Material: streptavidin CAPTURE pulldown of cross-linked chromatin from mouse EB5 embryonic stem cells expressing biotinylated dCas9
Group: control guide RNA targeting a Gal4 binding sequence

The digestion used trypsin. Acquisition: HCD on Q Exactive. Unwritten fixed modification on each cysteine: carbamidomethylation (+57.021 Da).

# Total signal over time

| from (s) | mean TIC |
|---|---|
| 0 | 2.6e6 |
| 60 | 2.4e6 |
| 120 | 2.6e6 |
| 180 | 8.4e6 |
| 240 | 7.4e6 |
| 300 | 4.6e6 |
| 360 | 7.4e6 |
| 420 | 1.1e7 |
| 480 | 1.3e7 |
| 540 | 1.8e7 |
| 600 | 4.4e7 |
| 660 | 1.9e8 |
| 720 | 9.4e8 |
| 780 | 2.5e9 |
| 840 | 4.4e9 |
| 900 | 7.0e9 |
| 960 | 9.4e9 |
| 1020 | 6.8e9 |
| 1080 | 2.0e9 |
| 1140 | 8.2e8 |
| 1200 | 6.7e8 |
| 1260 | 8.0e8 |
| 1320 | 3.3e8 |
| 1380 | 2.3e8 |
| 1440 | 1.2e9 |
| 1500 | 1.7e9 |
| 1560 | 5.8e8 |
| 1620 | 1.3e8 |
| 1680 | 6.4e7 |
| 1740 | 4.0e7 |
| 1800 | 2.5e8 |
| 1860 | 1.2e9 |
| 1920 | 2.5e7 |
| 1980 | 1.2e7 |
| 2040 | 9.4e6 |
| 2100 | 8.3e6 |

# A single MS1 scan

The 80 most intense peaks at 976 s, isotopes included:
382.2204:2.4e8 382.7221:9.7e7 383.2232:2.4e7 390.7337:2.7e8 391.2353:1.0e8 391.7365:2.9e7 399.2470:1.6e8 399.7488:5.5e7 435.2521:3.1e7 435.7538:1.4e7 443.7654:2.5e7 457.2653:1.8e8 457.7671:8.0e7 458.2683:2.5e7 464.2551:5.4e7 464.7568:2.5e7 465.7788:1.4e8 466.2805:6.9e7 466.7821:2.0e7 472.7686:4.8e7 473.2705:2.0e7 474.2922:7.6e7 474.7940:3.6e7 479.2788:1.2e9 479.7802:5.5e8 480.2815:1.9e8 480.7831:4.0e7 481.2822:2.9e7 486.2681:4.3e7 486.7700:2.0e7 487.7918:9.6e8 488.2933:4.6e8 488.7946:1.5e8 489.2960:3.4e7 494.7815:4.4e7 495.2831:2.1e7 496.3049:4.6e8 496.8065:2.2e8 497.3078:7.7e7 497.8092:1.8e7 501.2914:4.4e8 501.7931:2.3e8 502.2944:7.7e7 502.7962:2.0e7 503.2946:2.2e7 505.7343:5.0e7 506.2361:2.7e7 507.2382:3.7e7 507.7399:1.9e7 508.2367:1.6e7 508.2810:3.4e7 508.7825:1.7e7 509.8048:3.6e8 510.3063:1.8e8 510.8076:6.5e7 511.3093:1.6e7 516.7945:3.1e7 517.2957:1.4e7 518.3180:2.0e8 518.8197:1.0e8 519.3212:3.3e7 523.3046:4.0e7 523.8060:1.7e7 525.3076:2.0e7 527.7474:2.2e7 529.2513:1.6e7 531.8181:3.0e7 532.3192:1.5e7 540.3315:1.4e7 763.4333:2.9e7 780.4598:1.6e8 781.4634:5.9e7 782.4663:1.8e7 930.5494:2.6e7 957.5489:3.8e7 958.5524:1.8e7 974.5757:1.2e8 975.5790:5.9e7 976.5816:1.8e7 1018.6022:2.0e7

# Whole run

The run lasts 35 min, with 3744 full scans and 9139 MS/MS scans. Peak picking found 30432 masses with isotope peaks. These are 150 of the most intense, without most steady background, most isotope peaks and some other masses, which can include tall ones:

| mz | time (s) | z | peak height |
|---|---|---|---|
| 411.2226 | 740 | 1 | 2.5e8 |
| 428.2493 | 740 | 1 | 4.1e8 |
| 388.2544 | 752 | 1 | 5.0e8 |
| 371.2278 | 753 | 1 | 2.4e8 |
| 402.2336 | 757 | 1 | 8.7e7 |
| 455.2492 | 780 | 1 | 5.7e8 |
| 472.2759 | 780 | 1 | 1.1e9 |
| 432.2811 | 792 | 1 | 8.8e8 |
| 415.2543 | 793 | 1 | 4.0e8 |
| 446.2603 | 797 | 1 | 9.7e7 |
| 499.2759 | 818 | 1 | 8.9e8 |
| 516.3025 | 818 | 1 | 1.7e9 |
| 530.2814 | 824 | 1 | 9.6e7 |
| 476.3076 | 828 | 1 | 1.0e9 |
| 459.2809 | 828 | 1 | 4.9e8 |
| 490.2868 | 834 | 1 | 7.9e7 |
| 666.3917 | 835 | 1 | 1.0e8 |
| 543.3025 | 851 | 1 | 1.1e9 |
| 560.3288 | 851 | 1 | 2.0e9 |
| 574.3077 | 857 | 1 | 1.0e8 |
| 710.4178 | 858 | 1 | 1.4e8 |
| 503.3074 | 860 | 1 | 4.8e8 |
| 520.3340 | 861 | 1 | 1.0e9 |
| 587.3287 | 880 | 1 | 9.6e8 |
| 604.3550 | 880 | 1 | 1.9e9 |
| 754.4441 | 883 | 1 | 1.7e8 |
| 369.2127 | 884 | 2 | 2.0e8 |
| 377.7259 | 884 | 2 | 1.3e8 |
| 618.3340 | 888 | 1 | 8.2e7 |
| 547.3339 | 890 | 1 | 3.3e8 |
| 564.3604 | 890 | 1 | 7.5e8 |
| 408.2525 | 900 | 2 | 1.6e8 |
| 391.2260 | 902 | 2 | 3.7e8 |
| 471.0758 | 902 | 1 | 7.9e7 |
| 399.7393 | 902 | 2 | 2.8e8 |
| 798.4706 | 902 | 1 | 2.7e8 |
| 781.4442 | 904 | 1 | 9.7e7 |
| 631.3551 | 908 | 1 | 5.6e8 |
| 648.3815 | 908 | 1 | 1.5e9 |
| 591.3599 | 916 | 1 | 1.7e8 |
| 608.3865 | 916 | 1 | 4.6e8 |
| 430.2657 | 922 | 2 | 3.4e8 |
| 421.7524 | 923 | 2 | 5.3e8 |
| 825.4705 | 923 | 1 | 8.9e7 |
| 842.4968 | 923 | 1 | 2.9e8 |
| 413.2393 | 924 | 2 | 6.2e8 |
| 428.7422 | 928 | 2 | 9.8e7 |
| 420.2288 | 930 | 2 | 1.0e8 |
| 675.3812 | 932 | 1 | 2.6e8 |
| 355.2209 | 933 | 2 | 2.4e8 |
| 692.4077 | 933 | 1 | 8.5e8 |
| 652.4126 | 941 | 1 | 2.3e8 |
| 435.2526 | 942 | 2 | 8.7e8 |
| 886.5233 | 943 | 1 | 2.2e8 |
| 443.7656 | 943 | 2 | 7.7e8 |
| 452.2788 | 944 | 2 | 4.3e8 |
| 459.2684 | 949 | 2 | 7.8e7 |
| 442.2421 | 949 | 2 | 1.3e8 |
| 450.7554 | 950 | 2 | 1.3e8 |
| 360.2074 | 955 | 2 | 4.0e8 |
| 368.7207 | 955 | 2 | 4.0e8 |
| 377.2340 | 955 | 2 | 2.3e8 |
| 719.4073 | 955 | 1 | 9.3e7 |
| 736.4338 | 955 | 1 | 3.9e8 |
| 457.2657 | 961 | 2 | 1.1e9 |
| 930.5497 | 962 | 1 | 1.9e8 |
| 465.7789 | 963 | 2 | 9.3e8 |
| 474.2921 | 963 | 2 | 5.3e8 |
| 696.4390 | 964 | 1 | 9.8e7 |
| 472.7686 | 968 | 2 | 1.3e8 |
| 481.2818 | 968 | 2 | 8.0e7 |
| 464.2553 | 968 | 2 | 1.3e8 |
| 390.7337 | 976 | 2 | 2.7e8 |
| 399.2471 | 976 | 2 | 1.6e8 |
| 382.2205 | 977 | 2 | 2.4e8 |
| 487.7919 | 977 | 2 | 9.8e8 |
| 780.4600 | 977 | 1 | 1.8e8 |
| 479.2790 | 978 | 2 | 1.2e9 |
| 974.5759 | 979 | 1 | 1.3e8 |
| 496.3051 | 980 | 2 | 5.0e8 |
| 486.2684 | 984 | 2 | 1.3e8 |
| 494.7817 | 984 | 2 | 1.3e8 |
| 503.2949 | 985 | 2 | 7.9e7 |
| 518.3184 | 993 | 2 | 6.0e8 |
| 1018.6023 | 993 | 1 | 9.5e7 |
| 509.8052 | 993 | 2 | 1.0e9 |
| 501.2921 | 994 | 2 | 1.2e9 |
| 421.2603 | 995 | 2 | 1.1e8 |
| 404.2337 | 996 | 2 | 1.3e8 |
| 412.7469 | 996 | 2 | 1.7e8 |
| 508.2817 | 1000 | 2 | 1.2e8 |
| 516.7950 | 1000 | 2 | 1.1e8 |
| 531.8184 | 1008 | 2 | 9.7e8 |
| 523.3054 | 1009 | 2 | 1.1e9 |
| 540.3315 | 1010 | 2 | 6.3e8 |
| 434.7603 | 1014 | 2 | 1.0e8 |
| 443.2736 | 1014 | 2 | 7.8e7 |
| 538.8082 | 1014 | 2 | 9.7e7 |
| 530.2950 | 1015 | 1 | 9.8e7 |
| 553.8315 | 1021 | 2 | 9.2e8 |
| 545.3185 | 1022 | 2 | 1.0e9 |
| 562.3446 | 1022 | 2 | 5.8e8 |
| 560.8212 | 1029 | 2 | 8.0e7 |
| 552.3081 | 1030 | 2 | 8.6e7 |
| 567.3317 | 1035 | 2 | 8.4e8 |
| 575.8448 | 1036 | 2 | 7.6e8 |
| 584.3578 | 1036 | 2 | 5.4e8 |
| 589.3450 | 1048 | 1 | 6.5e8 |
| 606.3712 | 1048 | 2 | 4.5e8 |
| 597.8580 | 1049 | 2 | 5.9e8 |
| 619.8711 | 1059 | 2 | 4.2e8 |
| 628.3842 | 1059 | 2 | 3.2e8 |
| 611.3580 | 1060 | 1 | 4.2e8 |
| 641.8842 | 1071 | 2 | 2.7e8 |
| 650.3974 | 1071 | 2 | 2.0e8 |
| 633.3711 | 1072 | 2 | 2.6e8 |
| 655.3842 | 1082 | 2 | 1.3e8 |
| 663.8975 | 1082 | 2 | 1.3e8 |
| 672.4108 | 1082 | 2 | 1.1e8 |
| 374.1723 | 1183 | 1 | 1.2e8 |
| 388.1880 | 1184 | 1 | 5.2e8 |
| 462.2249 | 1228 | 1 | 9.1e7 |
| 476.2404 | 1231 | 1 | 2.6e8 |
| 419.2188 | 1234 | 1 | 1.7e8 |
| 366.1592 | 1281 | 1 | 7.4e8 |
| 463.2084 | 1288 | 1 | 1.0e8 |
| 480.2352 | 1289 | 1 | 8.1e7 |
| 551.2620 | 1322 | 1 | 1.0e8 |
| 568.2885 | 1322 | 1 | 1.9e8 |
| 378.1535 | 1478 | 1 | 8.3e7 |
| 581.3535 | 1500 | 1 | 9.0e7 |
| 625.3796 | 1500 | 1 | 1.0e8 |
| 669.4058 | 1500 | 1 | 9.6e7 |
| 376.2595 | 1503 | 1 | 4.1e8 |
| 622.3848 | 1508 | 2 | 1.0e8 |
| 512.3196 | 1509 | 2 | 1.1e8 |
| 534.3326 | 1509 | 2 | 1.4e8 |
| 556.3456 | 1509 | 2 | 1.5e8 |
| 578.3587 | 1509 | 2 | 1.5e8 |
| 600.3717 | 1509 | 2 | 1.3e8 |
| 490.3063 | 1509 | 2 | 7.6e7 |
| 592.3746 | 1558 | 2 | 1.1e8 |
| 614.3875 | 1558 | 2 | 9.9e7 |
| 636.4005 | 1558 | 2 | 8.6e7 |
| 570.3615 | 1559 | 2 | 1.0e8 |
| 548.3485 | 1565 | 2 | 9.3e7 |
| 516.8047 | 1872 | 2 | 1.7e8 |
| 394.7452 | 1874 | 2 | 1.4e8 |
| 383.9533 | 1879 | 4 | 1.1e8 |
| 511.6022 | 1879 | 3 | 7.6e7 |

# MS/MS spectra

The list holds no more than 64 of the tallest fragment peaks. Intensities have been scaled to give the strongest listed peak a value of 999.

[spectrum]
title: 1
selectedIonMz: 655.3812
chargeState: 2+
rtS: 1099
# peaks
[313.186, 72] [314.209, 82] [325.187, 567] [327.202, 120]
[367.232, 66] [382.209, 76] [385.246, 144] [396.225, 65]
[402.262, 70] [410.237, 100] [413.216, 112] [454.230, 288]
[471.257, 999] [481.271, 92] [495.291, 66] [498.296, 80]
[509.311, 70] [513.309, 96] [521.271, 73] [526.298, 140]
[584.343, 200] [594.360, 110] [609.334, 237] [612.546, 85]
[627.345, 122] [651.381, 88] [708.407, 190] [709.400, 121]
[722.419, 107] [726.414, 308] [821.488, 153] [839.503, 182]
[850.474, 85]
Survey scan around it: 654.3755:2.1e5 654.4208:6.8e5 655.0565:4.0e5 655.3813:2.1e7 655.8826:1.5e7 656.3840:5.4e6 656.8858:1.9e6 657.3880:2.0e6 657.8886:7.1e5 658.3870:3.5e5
Top hit: VTIAQGGVLPNIQ
Confidence in the match: confident, 99%
Alternatives: nothing close
Peak assignments:
  313.186 int. IAQ
  314.209 b(3)+
  325.187 int. LPN
  327.202 int. GGVL
  367.232 b(4)-H2O+
  385.246 b(4)+
  454.230 y(4)-NH3+
  471.257 y(4)+
  495.291 b(5)-H2O+
  513.309 b(5)+
  584.343 y(5)+
  609.334 b(7)-H2O+
  627.345 b(7)+
  708.407 b(8)-H2O+
  709.400 b(8)-NH3+
  726.414 b(8)+
  821.488 b(9)-H2O+
  839.503 b(9)+

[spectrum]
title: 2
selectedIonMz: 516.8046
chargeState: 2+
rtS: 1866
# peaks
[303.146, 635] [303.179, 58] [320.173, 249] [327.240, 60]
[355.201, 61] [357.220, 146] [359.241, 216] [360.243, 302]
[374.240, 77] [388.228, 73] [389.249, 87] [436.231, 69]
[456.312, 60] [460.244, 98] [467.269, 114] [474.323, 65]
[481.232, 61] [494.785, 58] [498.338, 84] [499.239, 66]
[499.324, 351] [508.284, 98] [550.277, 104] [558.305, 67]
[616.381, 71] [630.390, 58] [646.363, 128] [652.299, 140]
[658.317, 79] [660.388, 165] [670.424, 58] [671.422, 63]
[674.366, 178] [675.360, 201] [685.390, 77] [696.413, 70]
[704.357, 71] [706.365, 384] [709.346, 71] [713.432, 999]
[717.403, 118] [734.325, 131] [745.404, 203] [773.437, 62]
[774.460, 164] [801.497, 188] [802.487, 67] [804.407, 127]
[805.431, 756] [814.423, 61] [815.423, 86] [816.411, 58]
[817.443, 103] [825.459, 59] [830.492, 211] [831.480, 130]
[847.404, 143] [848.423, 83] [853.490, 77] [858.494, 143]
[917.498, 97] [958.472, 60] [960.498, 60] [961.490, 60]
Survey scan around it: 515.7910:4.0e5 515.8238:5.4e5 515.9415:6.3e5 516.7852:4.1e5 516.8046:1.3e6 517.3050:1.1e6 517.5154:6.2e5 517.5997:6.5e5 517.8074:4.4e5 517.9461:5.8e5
Top hit: YRPGTVALR
Confidence in the match: probable, 95%
Alternatives: nothing close
Peak assignments:
  303.146 b(2)-NH3+
  320.173 b(2)+
  355.201 int. PGTV
  357.220 y(7)++
  359.241 y(3)+
  508.284 parent-NH3++
  616.381 y(6)+
  674.366 b(6)+
  696.413 y(7)-NH3+
  713.432 y(7)+
  717.403 a(7)+
  745.404 b(7)+
  830.492 a(8)+
  858.494 b(8)+

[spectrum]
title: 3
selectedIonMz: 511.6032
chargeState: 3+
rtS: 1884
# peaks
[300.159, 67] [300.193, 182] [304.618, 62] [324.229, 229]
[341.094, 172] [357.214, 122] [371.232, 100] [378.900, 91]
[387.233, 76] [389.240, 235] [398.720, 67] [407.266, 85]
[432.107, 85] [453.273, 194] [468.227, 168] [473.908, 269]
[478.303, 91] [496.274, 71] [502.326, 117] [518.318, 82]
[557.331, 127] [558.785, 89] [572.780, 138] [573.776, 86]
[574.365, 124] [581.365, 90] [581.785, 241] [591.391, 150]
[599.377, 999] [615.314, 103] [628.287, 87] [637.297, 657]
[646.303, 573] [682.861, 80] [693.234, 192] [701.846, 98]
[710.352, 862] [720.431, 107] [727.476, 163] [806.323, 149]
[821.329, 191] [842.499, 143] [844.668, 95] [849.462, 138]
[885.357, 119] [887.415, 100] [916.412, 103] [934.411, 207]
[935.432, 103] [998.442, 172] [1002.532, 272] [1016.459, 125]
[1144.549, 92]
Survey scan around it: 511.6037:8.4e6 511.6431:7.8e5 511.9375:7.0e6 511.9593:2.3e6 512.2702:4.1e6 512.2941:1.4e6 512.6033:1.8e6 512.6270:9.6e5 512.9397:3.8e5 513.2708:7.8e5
Top hit: LKECCDKPLLEK
Confidence in the match: confident, 99%
Alternatives: nothing close
Peak assignments:
  300.193 y(5)++
  324.229 int. PLL
  371.232 b(3)+
  389.240 y(3)+
  453.273 int. PLLE
  473.908 y(11)+++
  502.326 y(4)+
  572.780 b(9)++
  581.365 y(5)-H2O+
  581.785 y(9)++
  599.377 y(5)+
  637.297 y(10)-H2O++
  646.303 y(10)++
  701.846 y(11)-NH3++
  710.352 y(11)++
  727.476 y(6)+
  806.323 b(6)+
  842.499 y(7)+
  916.412 b(7)-H2O+
  934.411 b(7)+
  1002.532 y(8)+
  1144.549 b(9)+

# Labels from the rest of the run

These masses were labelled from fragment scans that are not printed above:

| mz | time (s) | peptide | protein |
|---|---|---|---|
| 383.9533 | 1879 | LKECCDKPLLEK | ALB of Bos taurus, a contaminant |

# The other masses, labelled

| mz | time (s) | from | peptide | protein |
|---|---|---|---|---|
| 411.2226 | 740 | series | likely an ethoxylated polymer, one of a series 44.026 Da apart in neutral mass | - |
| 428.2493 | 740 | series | likely an ethoxylated polymer, one of a series 44.026 Da apart in neutral mass | - |
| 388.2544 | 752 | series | likely an ethoxylated polymer, one of a series 44.026 Da apart in neutral mass | - |
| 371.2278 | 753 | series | likely an ethoxylated polymer, one of a series 44.026 Da apart in neutral mass | - |
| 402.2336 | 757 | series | likely an ethoxylated polymer, one of a series 44.026 Da apart in neutral mass | - |
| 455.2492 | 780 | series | likely an ethoxylated polymer, one of a series 44.026 Da apart in neutral mass | - |
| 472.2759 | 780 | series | likely an ethoxylated polymer, one of a series 44.026 Da apart in neutral mass | - |
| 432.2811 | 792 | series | likely an ethoxylated polymer, one of a series 44.026 Da apart in neutral mass | - |
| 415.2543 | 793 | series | likely an ethoxylated polymer, one of a series 44.026 Da apart in neutral mass | - |
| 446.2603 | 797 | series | likely an ethoxylated polymer, one of a series 44.026 Da apart in neutral mass | - |
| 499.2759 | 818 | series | likely an ethoxylated polymer, one of a series 44.026 Da apart in neutral mass | - |
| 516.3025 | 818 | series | likely an ethoxylated polymer, one of a series 44.026 Da apart in neutral mass | - |
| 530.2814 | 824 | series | likely an ethoxylated polymer, one of a series 44.026 Da apart in neutral mass | - |
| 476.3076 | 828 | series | likely an ethoxylated polymer, one of a series 44.026 Da apart in neutral mass | - |
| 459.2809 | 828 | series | likely an ethoxylated polymer, one of a series 44.026 Da apart in neutral mass | - |
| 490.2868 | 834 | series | likely an ethoxylated polymer, one of a series 44.026 Da apart in neutral mass | - |
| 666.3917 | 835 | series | likely an ethoxylated polymer, one of a series 44.026 Da apart in neutral mass | - |
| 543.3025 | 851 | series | likely an ethoxylated polymer, one of a series 44.026 Da apart in neutral mass | - |
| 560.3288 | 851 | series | likely an ethoxylated polymer, one of a series 44.026 Da apart in neutral mass | - |
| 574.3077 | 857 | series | likely an ethoxylated polymer, one of a series 44.026 Da apart in neutral mass | - |
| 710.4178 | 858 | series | likely an ethoxylated polymer, one of a series 44.026 Da apart in neutral mass | - |
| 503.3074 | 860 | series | likely an ethoxylated polymer, one of a series 44.026 Da apart in neutral mass | - |
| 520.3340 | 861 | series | likely an ethoxylated polymer, one of a series 44.026 Da apart in neutral mass | - |
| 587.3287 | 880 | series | likely an ethoxylated polymer, one of a series 44.026 Da apart in neutral mass | - |
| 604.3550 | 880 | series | likely an ethoxylated polymer, one of a series 44.026 Da apart in neutral mass | - |
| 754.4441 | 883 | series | likely an ethoxylated polymer, one of a series 44.026 Da apart in neutral mass | - |
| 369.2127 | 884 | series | likely an ethoxylated polymer, one of a series 44.026 Da apart in neutral mass | - |
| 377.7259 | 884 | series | likely an ethoxylated polymer, one of a series 44.026 Da apart in neutral mass | - |
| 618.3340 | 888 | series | likely an ethoxylated polymer, one of a series 44.026 Da apart in neutral mass | - |
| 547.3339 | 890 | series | likely an ethoxylated polymer, one of a series 44.026 Da apart in neutral mass | - |
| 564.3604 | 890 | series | likely an ethoxylated polymer, one of a series 44.026 Da apart in neutral mass | - |
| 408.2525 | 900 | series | likely an ethoxylated polymer, one of a series 44.026 Da apart in neutral mass | - |
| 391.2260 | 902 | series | likely an ethoxylated polymer, one of a series 44.026 Da apart in neutral mass | - |
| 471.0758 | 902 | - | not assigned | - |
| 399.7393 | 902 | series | likely an ethoxylated polymer, one of a series 44.026 Da apart in neutral mass | - |
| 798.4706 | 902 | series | likely an ethoxylated polymer, one of a series 44.026 Da apart in neutral mass | - |
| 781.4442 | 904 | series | likely an ethoxylated polymer, one of a series 44.026 Da apart in neutral mass | - |
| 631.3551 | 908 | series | likely an ethoxylated polymer, one of a series 44.026 Da apart in neutral mass | - |
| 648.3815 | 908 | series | likely an ethoxylated polymer, one of a series 44.026 Da apart in neutral mass | - |
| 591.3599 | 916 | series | likely an ethoxylated polymer, one of a series 44.026 Da apart in neutral mass | - |
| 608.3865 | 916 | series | likely an ethoxylated polymer, one of a series 44.026 Da apart in neutral mass | - |
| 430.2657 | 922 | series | likely an ethoxylated polymer, one of a series 44.026 Da apart in neutral mass | - |
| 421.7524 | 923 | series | likely an ethoxylated polymer, one of a series 44.026 Da apart in neutral mass | - |
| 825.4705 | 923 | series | likely an ethoxylated polymer, one of a series 44.026 Da apart in neutral mass | - |
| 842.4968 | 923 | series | likely an ethoxylated polymer, one of a series 44.026 Da apart in neutral mass | - |
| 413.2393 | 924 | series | likely an ethoxylated polymer, one of a series 44.026 Da apart in neutral mass | - |
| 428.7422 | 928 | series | likely an ethoxylated polymer, one of a series 44.026 Da apart in neutral mass | - |
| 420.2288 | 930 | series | likely an ethoxylated polymer, one of a series 44.026 Da apart in neutral mass | - |
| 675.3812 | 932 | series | likely an ethoxylated polymer, one of a series 44.026 Da apart in neutral mass | - |
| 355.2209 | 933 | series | likely an ethoxylated polymer, one of a series 44.026 Da apart in neutral mass | - |
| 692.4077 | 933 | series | likely an ethoxylated polymer, one of a series 44.026 Da apart in neutral mass | - |
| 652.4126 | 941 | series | likely an ethoxylated polymer, one of a series 44.026 Da apart in neutral mass | - |
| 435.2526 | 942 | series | likely an ethoxylated polymer, one of a series 44.026 Da apart in neutral mass | - |
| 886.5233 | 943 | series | likely an ethoxylated polymer, one of a series 44.026 Da apart in neutral mass | - |
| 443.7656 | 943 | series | likely an ethoxylated polymer, one of a series 44.026 Da apart in neutral mass | - |
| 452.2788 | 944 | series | likely an ethoxylated polymer, one of a series 44.026 Da apart in neutral mass | - |
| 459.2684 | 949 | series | likely an ethoxylated polymer, one of a series 44.026 Da apart in neutral mass | - |
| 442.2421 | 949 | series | likely an ethoxylated polymer, one of a series 44.026 Da apart in neutral mass | - |
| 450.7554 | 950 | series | likely an ethoxylated polymer, one of a series 44.026 Da apart in neutral mass | - |
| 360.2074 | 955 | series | likely an ethoxylated polymer, one of a series 44.026 Da apart in neutral mass | - |
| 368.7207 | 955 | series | likely an ethoxylated polymer, one of a series 44.026 Da apart in neutral mass | - |
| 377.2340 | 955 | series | likely an ethoxylated polymer, one of a series 44.026 Da apart in neutral mass | - |
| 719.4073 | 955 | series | likely an ethoxylated polymer, one of a series 44.026 Da apart in neutral mass | - |
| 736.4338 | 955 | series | likely an ethoxylated polymer, one of a series 44.026 Da apart in neutral mass | - |
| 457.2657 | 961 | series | likely an ethoxylated polymer, one of a series 44.026 Da apart in neutral mass | - |
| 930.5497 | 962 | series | likely an ethoxylated polymer, one of a series 44.026 Da apart in neutral mass | - |
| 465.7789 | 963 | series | likely an ethoxylated polymer, one of a series 44.026 Da apart in neutral mass | - |
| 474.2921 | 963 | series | likely an ethoxylated polymer, one of a series 44.026 Da apart in neutral mass | - |
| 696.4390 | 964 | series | likely an ethoxylated polymer, one of a series 44.026 Da apart in neutral mass | - |
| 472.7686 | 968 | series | likely an ethoxylated polymer, one of a series 44.026 Da apart in neutral mass | - |
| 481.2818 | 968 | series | likely an ethoxylated polymer, one of a series 44.026 Da apart in neutral mass | - |
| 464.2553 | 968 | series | likely an ethoxylated polymer, one of a series 44.026 Da apart in neutral mass | - |
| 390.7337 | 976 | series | likely an ethoxylated polymer, one of a series 44.026 Da apart in neutral mass | - |
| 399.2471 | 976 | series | likely an ethoxylated polymer, one of a series 44.026 Da apart in neutral mass | - |
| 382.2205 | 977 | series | likely an ethoxylated polymer, one of a series 44.026 Da apart in neutral mass | - |
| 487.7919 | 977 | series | likely an ethoxylated polymer, one of a series 44.026 Da apart in neutral mass | - |
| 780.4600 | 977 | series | likely an ethoxylated polymer, one of a series 44.026 Da apart in neutral mass | - |
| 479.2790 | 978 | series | likely an ethoxylated polymer, one of a series 44.026 Da apart in neutral mass | - |
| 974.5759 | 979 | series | likely an ethoxylated polymer, one of a series 44.026 Da apart in neutral mass | - |
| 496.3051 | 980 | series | likely an ethoxylated polymer, one of a series 44.026 Da apart in neutral mass | - |
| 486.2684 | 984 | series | likely an ethoxylated polymer, one of a series 44.026 Da apart in neutral mass | - |
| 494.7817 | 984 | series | likely an ethoxylated polymer, one of a series 44.026 Da apart in neutral mass | - |
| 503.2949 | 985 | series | likely an ethoxylated polymer, one of a series 44.026 Da apart in neutral mass | - |
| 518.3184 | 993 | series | likely an ethoxylated polymer, one of a series 44.026 Da apart in neutral mass | - |
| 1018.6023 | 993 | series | likely an ethoxylated polymer, one of a series 44.026 Da apart in neutral mass | - |
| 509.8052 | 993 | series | likely an ethoxylated polymer, one of a series 44.026 Da apart in neutral mass | - |
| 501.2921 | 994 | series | likely an ethoxylated polymer, one of a series 44.026 Da apart in neutral mass | - |
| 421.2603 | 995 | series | likely an ethoxylated polymer, one of a series 44.026 Da apart in neutral mass | - |
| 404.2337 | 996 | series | likely an ethoxylated polymer, one of a series 44.026 Da apart in neutral mass | - |
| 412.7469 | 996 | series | likely an ethoxylated polymer, one of a series 44.026 Da apart in neutral mass | - |
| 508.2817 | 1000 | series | likely an ethoxylated polymer, one of a series 44.026 Da apart in neutral mass | - |
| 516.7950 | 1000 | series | likely an ethoxylated polymer, one of a series 44.026 Da apart in neutral mass | - |
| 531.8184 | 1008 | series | likely an ethoxylated polymer, one of a series 44.026 Da apart in neutral mass | - |
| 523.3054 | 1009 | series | likely an ethoxylated polymer, one of a series 44.026 Da apart in neutral mass | - |
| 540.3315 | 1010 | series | likely an ethoxylated polymer, one of a series 44.026 Da apart in neutral mass | - |
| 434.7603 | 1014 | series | likely an ethoxylated polymer, one of a series 44.026 Da apart in neutral mass | - |
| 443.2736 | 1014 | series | likely an ethoxylated polymer, one of a series 44.026 Da apart in neutral mass | - |
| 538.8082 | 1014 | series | likely an ethoxylated polymer, one of a series 44.026 Da apart in neutral mass | - |
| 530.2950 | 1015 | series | likely an ethoxylated polymer, one of a series 44.026 Da apart in neutral mass | - |
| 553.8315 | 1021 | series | likely an ethoxylated polymer, one of a series 44.026 Da apart in neutral mass | - |
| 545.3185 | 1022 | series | likely an ethoxylated polymer, one of a series 44.026 Da apart in neutral mass | - |
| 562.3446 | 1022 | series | likely an ethoxylated polymer, one of a series 44.026 Da apart in neutral mass | - |
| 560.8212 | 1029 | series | likely an ethoxylated polymer, one of a series 44.026 Da apart in neutral mass | - |
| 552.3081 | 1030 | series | likely an ethoxylated polymer, one of a series 44.026 Da apart in neutral mass | - |
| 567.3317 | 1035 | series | likely an ethoxylated polymer, one of a series 44.026 Da apart in neutral mass | - |
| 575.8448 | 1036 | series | likely an ethoxylated polymer, one of a series 44.026 Da apart in neutral mass | - |
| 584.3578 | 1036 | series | likely an ethoxylated polymer, one of a series 44.026 Da apart in neutral mass | - |
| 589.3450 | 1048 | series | likely an ethoxylated polymer, one of a series 44.026 Da apart in neutral mass | - |
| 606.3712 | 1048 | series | likely an ethoxylated polymer, one of a series 44.026 Da apart in neutral mass | - |
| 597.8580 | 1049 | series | likely an ethoxylated polymer, one of a series 44.026 Da apart in neutral mass | - |
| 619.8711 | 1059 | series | likely an ethoxylated polymer, one of a series 44.026 Da apart in neutral mass | - |
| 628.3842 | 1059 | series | likely an ethoxylated polymer, one of a series 44.026 Da apart in neutral mass | - |
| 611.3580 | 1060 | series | likely an ethoxylated polymer, one of a series 44.026 Da apart in neutral mass | - |
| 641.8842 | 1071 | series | likely an ethoxylated polymer, one of a series 44.026 Da apart in neutral mass | - |
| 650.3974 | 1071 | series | likely an ethoxylated polymer, one of a series 44.026 Da apart in neutral mass | - |
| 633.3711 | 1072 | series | likely an ethoxylated polymer, one of a series 44.026 Da apart in neutral mass | - |
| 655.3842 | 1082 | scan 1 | VTIAQGGVLPNIQ | H2ax (or a close relative) |
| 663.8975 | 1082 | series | likely an ethoxylated polymer, one of a series 44.026 Da apart in neutral mass | - |
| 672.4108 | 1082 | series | likely an ethoxylated polymer, one of a series 44.026 Da apart in neutral mass | - |
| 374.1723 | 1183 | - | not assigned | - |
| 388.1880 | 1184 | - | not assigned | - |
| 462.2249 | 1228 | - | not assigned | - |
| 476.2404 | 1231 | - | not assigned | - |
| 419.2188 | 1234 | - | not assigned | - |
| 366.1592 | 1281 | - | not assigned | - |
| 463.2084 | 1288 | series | likely an ethoxylated polymer, one of a series 44.026 Da apart in neutral mass | - |
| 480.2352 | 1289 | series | likely an ethoxylated polymer, one of a series 44.026 Da apart in neutral mass | - |
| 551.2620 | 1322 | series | likely an ethoxylated polymer, one of a series 44.026 Da apart in neutral mass | - |
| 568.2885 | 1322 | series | likely an ethoxylated polymer, one of a series 44.026 Da apart in neutral mass | - |
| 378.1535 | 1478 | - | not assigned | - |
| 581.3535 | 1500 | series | likely an ethoxylated polymer, one of a series 44.026 Da apart in neutral mass | - |
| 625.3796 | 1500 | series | likely an ethoxylated polymer, one of a series 44.026 Da apart in neutral mass | - |
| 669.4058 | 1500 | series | likely an ethoxylated polymer, one of a series 44.026 Da apart in neutral mass | - |
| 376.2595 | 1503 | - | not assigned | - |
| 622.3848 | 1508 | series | likely an ethoxylated polymer, one of a series 44.026 Da apart in neutral mass | - |
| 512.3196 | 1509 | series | likely an ethoxylated polymer, one of a series 44.026 Da apart in neutral mass | - |
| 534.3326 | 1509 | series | likely an ethoxylated polymer, one of a series 44.026 Da apart in neutral mass | - |
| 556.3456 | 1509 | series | likely an ethoxylated polymer, one of a series 44.026 Da apart in neutral mass | - |
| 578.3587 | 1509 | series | likely an ethoxylated polymer, one of a series 44.026 Da apart in neutral mass | - |
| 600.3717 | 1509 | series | likely an ethoxylated polymer, one of a series 44.026 Da apart in neutral mass | - |
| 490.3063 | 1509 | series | likely an ethoxylated polymer, one of a series 44.026 Da apart in neutral mass | - |
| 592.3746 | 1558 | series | likely an ethoxylated polymer, one of a series 44.026 Da apart in neutral mass | - |
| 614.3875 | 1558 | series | likely an ethoxylated polymer, one of a series 44.026 Da apart in neutral mass | - |
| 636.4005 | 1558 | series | likely an ethoxylated polymer, one of a series 44.026 Da apart in neutral mass | - |
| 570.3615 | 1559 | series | likely an ethoxylated polymer, one of a series 44.026 Da apart in neutral mass | - |
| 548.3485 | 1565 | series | likely an ethoxylated polymer, one of a series 44.026 Da apart in neutral mass | - |
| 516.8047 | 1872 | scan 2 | YRPGTVALR | H3-3a (or a close relative) |
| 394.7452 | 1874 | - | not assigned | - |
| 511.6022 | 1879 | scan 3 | LKECCDKPLLEK | ALB of Bos taurus, a contaminant |

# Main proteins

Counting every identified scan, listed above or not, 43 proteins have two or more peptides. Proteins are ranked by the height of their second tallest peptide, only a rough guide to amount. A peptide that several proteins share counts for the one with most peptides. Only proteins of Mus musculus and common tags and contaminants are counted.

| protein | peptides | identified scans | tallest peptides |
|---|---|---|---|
| Histone H2AX (H2ax, P27661) (or a close relative) | 7 | 17 | 2.3e8 1.3e8 3.7e7 |
| Albumin (ALB, P02769, Bos taurus), a common contaminant | 25 | 55 | 1.1e8 6.8e7 4.0e7 |
| Histone H3.3 (H3-3a, P84244) (or a close relative) | 8 | 11 | 1.7e8 2.1e7 1.8e7 |
| Histone H4 (H4c1, P62806) | 9 | 18 | 2.1e7 1.9e7 1.4e7 |
| Histone H2B type 1-C/E/G (H2bc4, Q6ZWY9) (or a close relative) | 8 | 18 | 1.4e7 1.2e7 9.7e6 |
| Elongation factor 1-alpha 1 (Eef1a1, P10126) | 8 | 13 | 1.6e7 8.6e6 8.3e6 |
| Heat shock protein HSP 90-beta (Hsp90ab1, P11499) | 8 | 12 | 1.1e7 7.9e6 2.5e6 |
| Histone H1.2 (H1-2, P15864) | 5 | 7 | 1.1e7 7.6e6 5.7e6 |
| Actin, cytoplasmic 2 (Actg1, P63260) | 7 | 10 | 7.9e6 6.9e6 1.8e6 |
| Pyruvate carboxylase, mitochondrial (Pc, Q05920) | 3 | 4 | 1.1e7 5.5e6 2.3e5 |
| Trypsin (P00761, Sus scrofa), a common contaminant | 2 | 4 | 2.1e7 5.3e6 |
| Hemoglobin fetal subunit beta (P02081, Bos taurus), a common contaminant | 4 | 6 | 4.5e6 3.8e6 2.5e6 |
| Elongation factor 2 (Eef2, P58252) | 6 | 7 | 6.0e6 3.7e6 2.5e6 |
| Heterogeneous nuclear ribonucleoprotein K (Hnrnpk, P61979) | 4 | 8 | 1.6e7 3.6e6 1.1e6 |
| Heterogeneous nuclear ribonucleoprotein A3 (Hnrnpa3, Q8BG05) | 5 | 6 | 3.7e6 3.4e6 2.8e6 |
| Histone H1.4 (H1-4, P43274) | 2 | 3 | 9.6e6 3.4e6 |
| Heat shock cognate 71 kDa protein (Hspa8, P63017) (or a close relative) | 6 | 8 | 9.4e6 3.1e6 9.6e5 |
| Heterogeneous nuclear ribonucleoproteins A2/B1 (Hnrnpa2b1, O88569) | 7 | 7 | 5.4e6 3.1e6 3.0e6 |
| Histone H1.5 (H1-5, P43276) | 3 | 4 | 8.0e6 2.9e6 1.5e6 |
| Vimentin (Vim, P20152) | 9 | 15 | 7.2e6 2.3e6 2.0e6 |
| High mobility group protein HMG-I/HMG-Y (Hmga1, P17095) | 2 | 2 | 2.7e6 2.2e6 |
| Glyceraldehyde-3-phosphate dehydrogenase (Gapdh, P16858) | 6 | 9 | 2.1e6 2.1e6 1.2e6 |
| Peptidyl-prolyl cis-trans isomerase A (Ppia, P17742) | 2 | 4 | 5.6e6 2.0e6 |
| Histone H1.1 (H1-1, P43275) | 2 | 3 | 3.1e6 2.0e6 |
| Acetyl-CoA carboxylase 1 (Acaca, Q5SWU9) | 7 | 7 | 6.2e6 1.8e6 1.8e6 |
| Streptavidin (P22629, Streptomyces avidinii), a common contaminant | 4 | 4 | 3.3e6 1.6e6 4.7e5 |
| Heterogeneous nuclear ribonucleoprotein A1 (Hnrnpa1, P49312) | 2 | 4 | 8.4e6 1.2e6 |
| Heterogeneous nuclear ribonucleoproteins C1/C2 (Hnrnpc, Q9Z204) | 3 | 3 | 3.2e6 1.2e6 1.0e6 |
| Peroxiredoxin-1 (Prdx1, P35700) | 2 | 2 | 2.9e6 1.2e6 |
| GTP-binding nuclear protein Ran (Ran, P62827) (or a close relative) | 2 | 3 | 6.1e6 1.1e6 |
| Nucleolin (Ncl, P09405) | 5 | 6 | 1.0e7 1.0e6 9.6e5 |
| Ubiquitin-ribosomal protein eS31 fusion protein (Rps27a, P62983) (or a close relative) | 4 | 4 | 1.9e7 1.0e6 5.4e5 |
| Tubulin alpha-1A chain (Tuba1a, P68369) (or a close relative) | 2 | 3 | 1.2e6 1.0e6 |
| Elongation factor 1-gamma (Eef1g, Q9D8N0) | 2 | 4 | 2.5e6 9.5e5 |
| Stress-70 protein, mitochondrial (Hspa9, P38647) | 2 | 2 | 1.7e6 9.1e5 |
| Heat shock protein HSP 90-alpha (Hsp90aa1, P07901) | 3 | 4 | 4.6e6 8.1e5 2.6e5 |
| Phosphoglycerate kinase 1 (Pgk1, P09411) | 3 | 3 | 5.9e5 5.7e5 2.6e5 |
| Small ribosomal subunit protein uS3 (Rps3, P62908) | 3 | 4 | 3.7e6 4.9e5 3.3e5 |
| Histone H2A.Z (H2az1, P0C0S6) (or a close relative) | 2 | 2 | 6.1e5 3.4e5 |
| Heterogeneous nuclear ribonucleoprotein L (Hnrnpl, Q8R081) | 2 | 2 | 5.6e5 2.8e5 |
| Heterogeneous nuclear ribonucleoprotein M (Hnrnpm, Q9D0E1) | 2 | 4 | 5.2e6 2.0e5 |
| Myb-binding protein 1A (Mybbp1a, Q7TPV4) | 2 | 2 | 2.5e5 7.3e4 |
| Large ribosomal subunit protein uL22 (Rpl17, Q9CPR4) | 2 | 2 | 4.8e5 0 |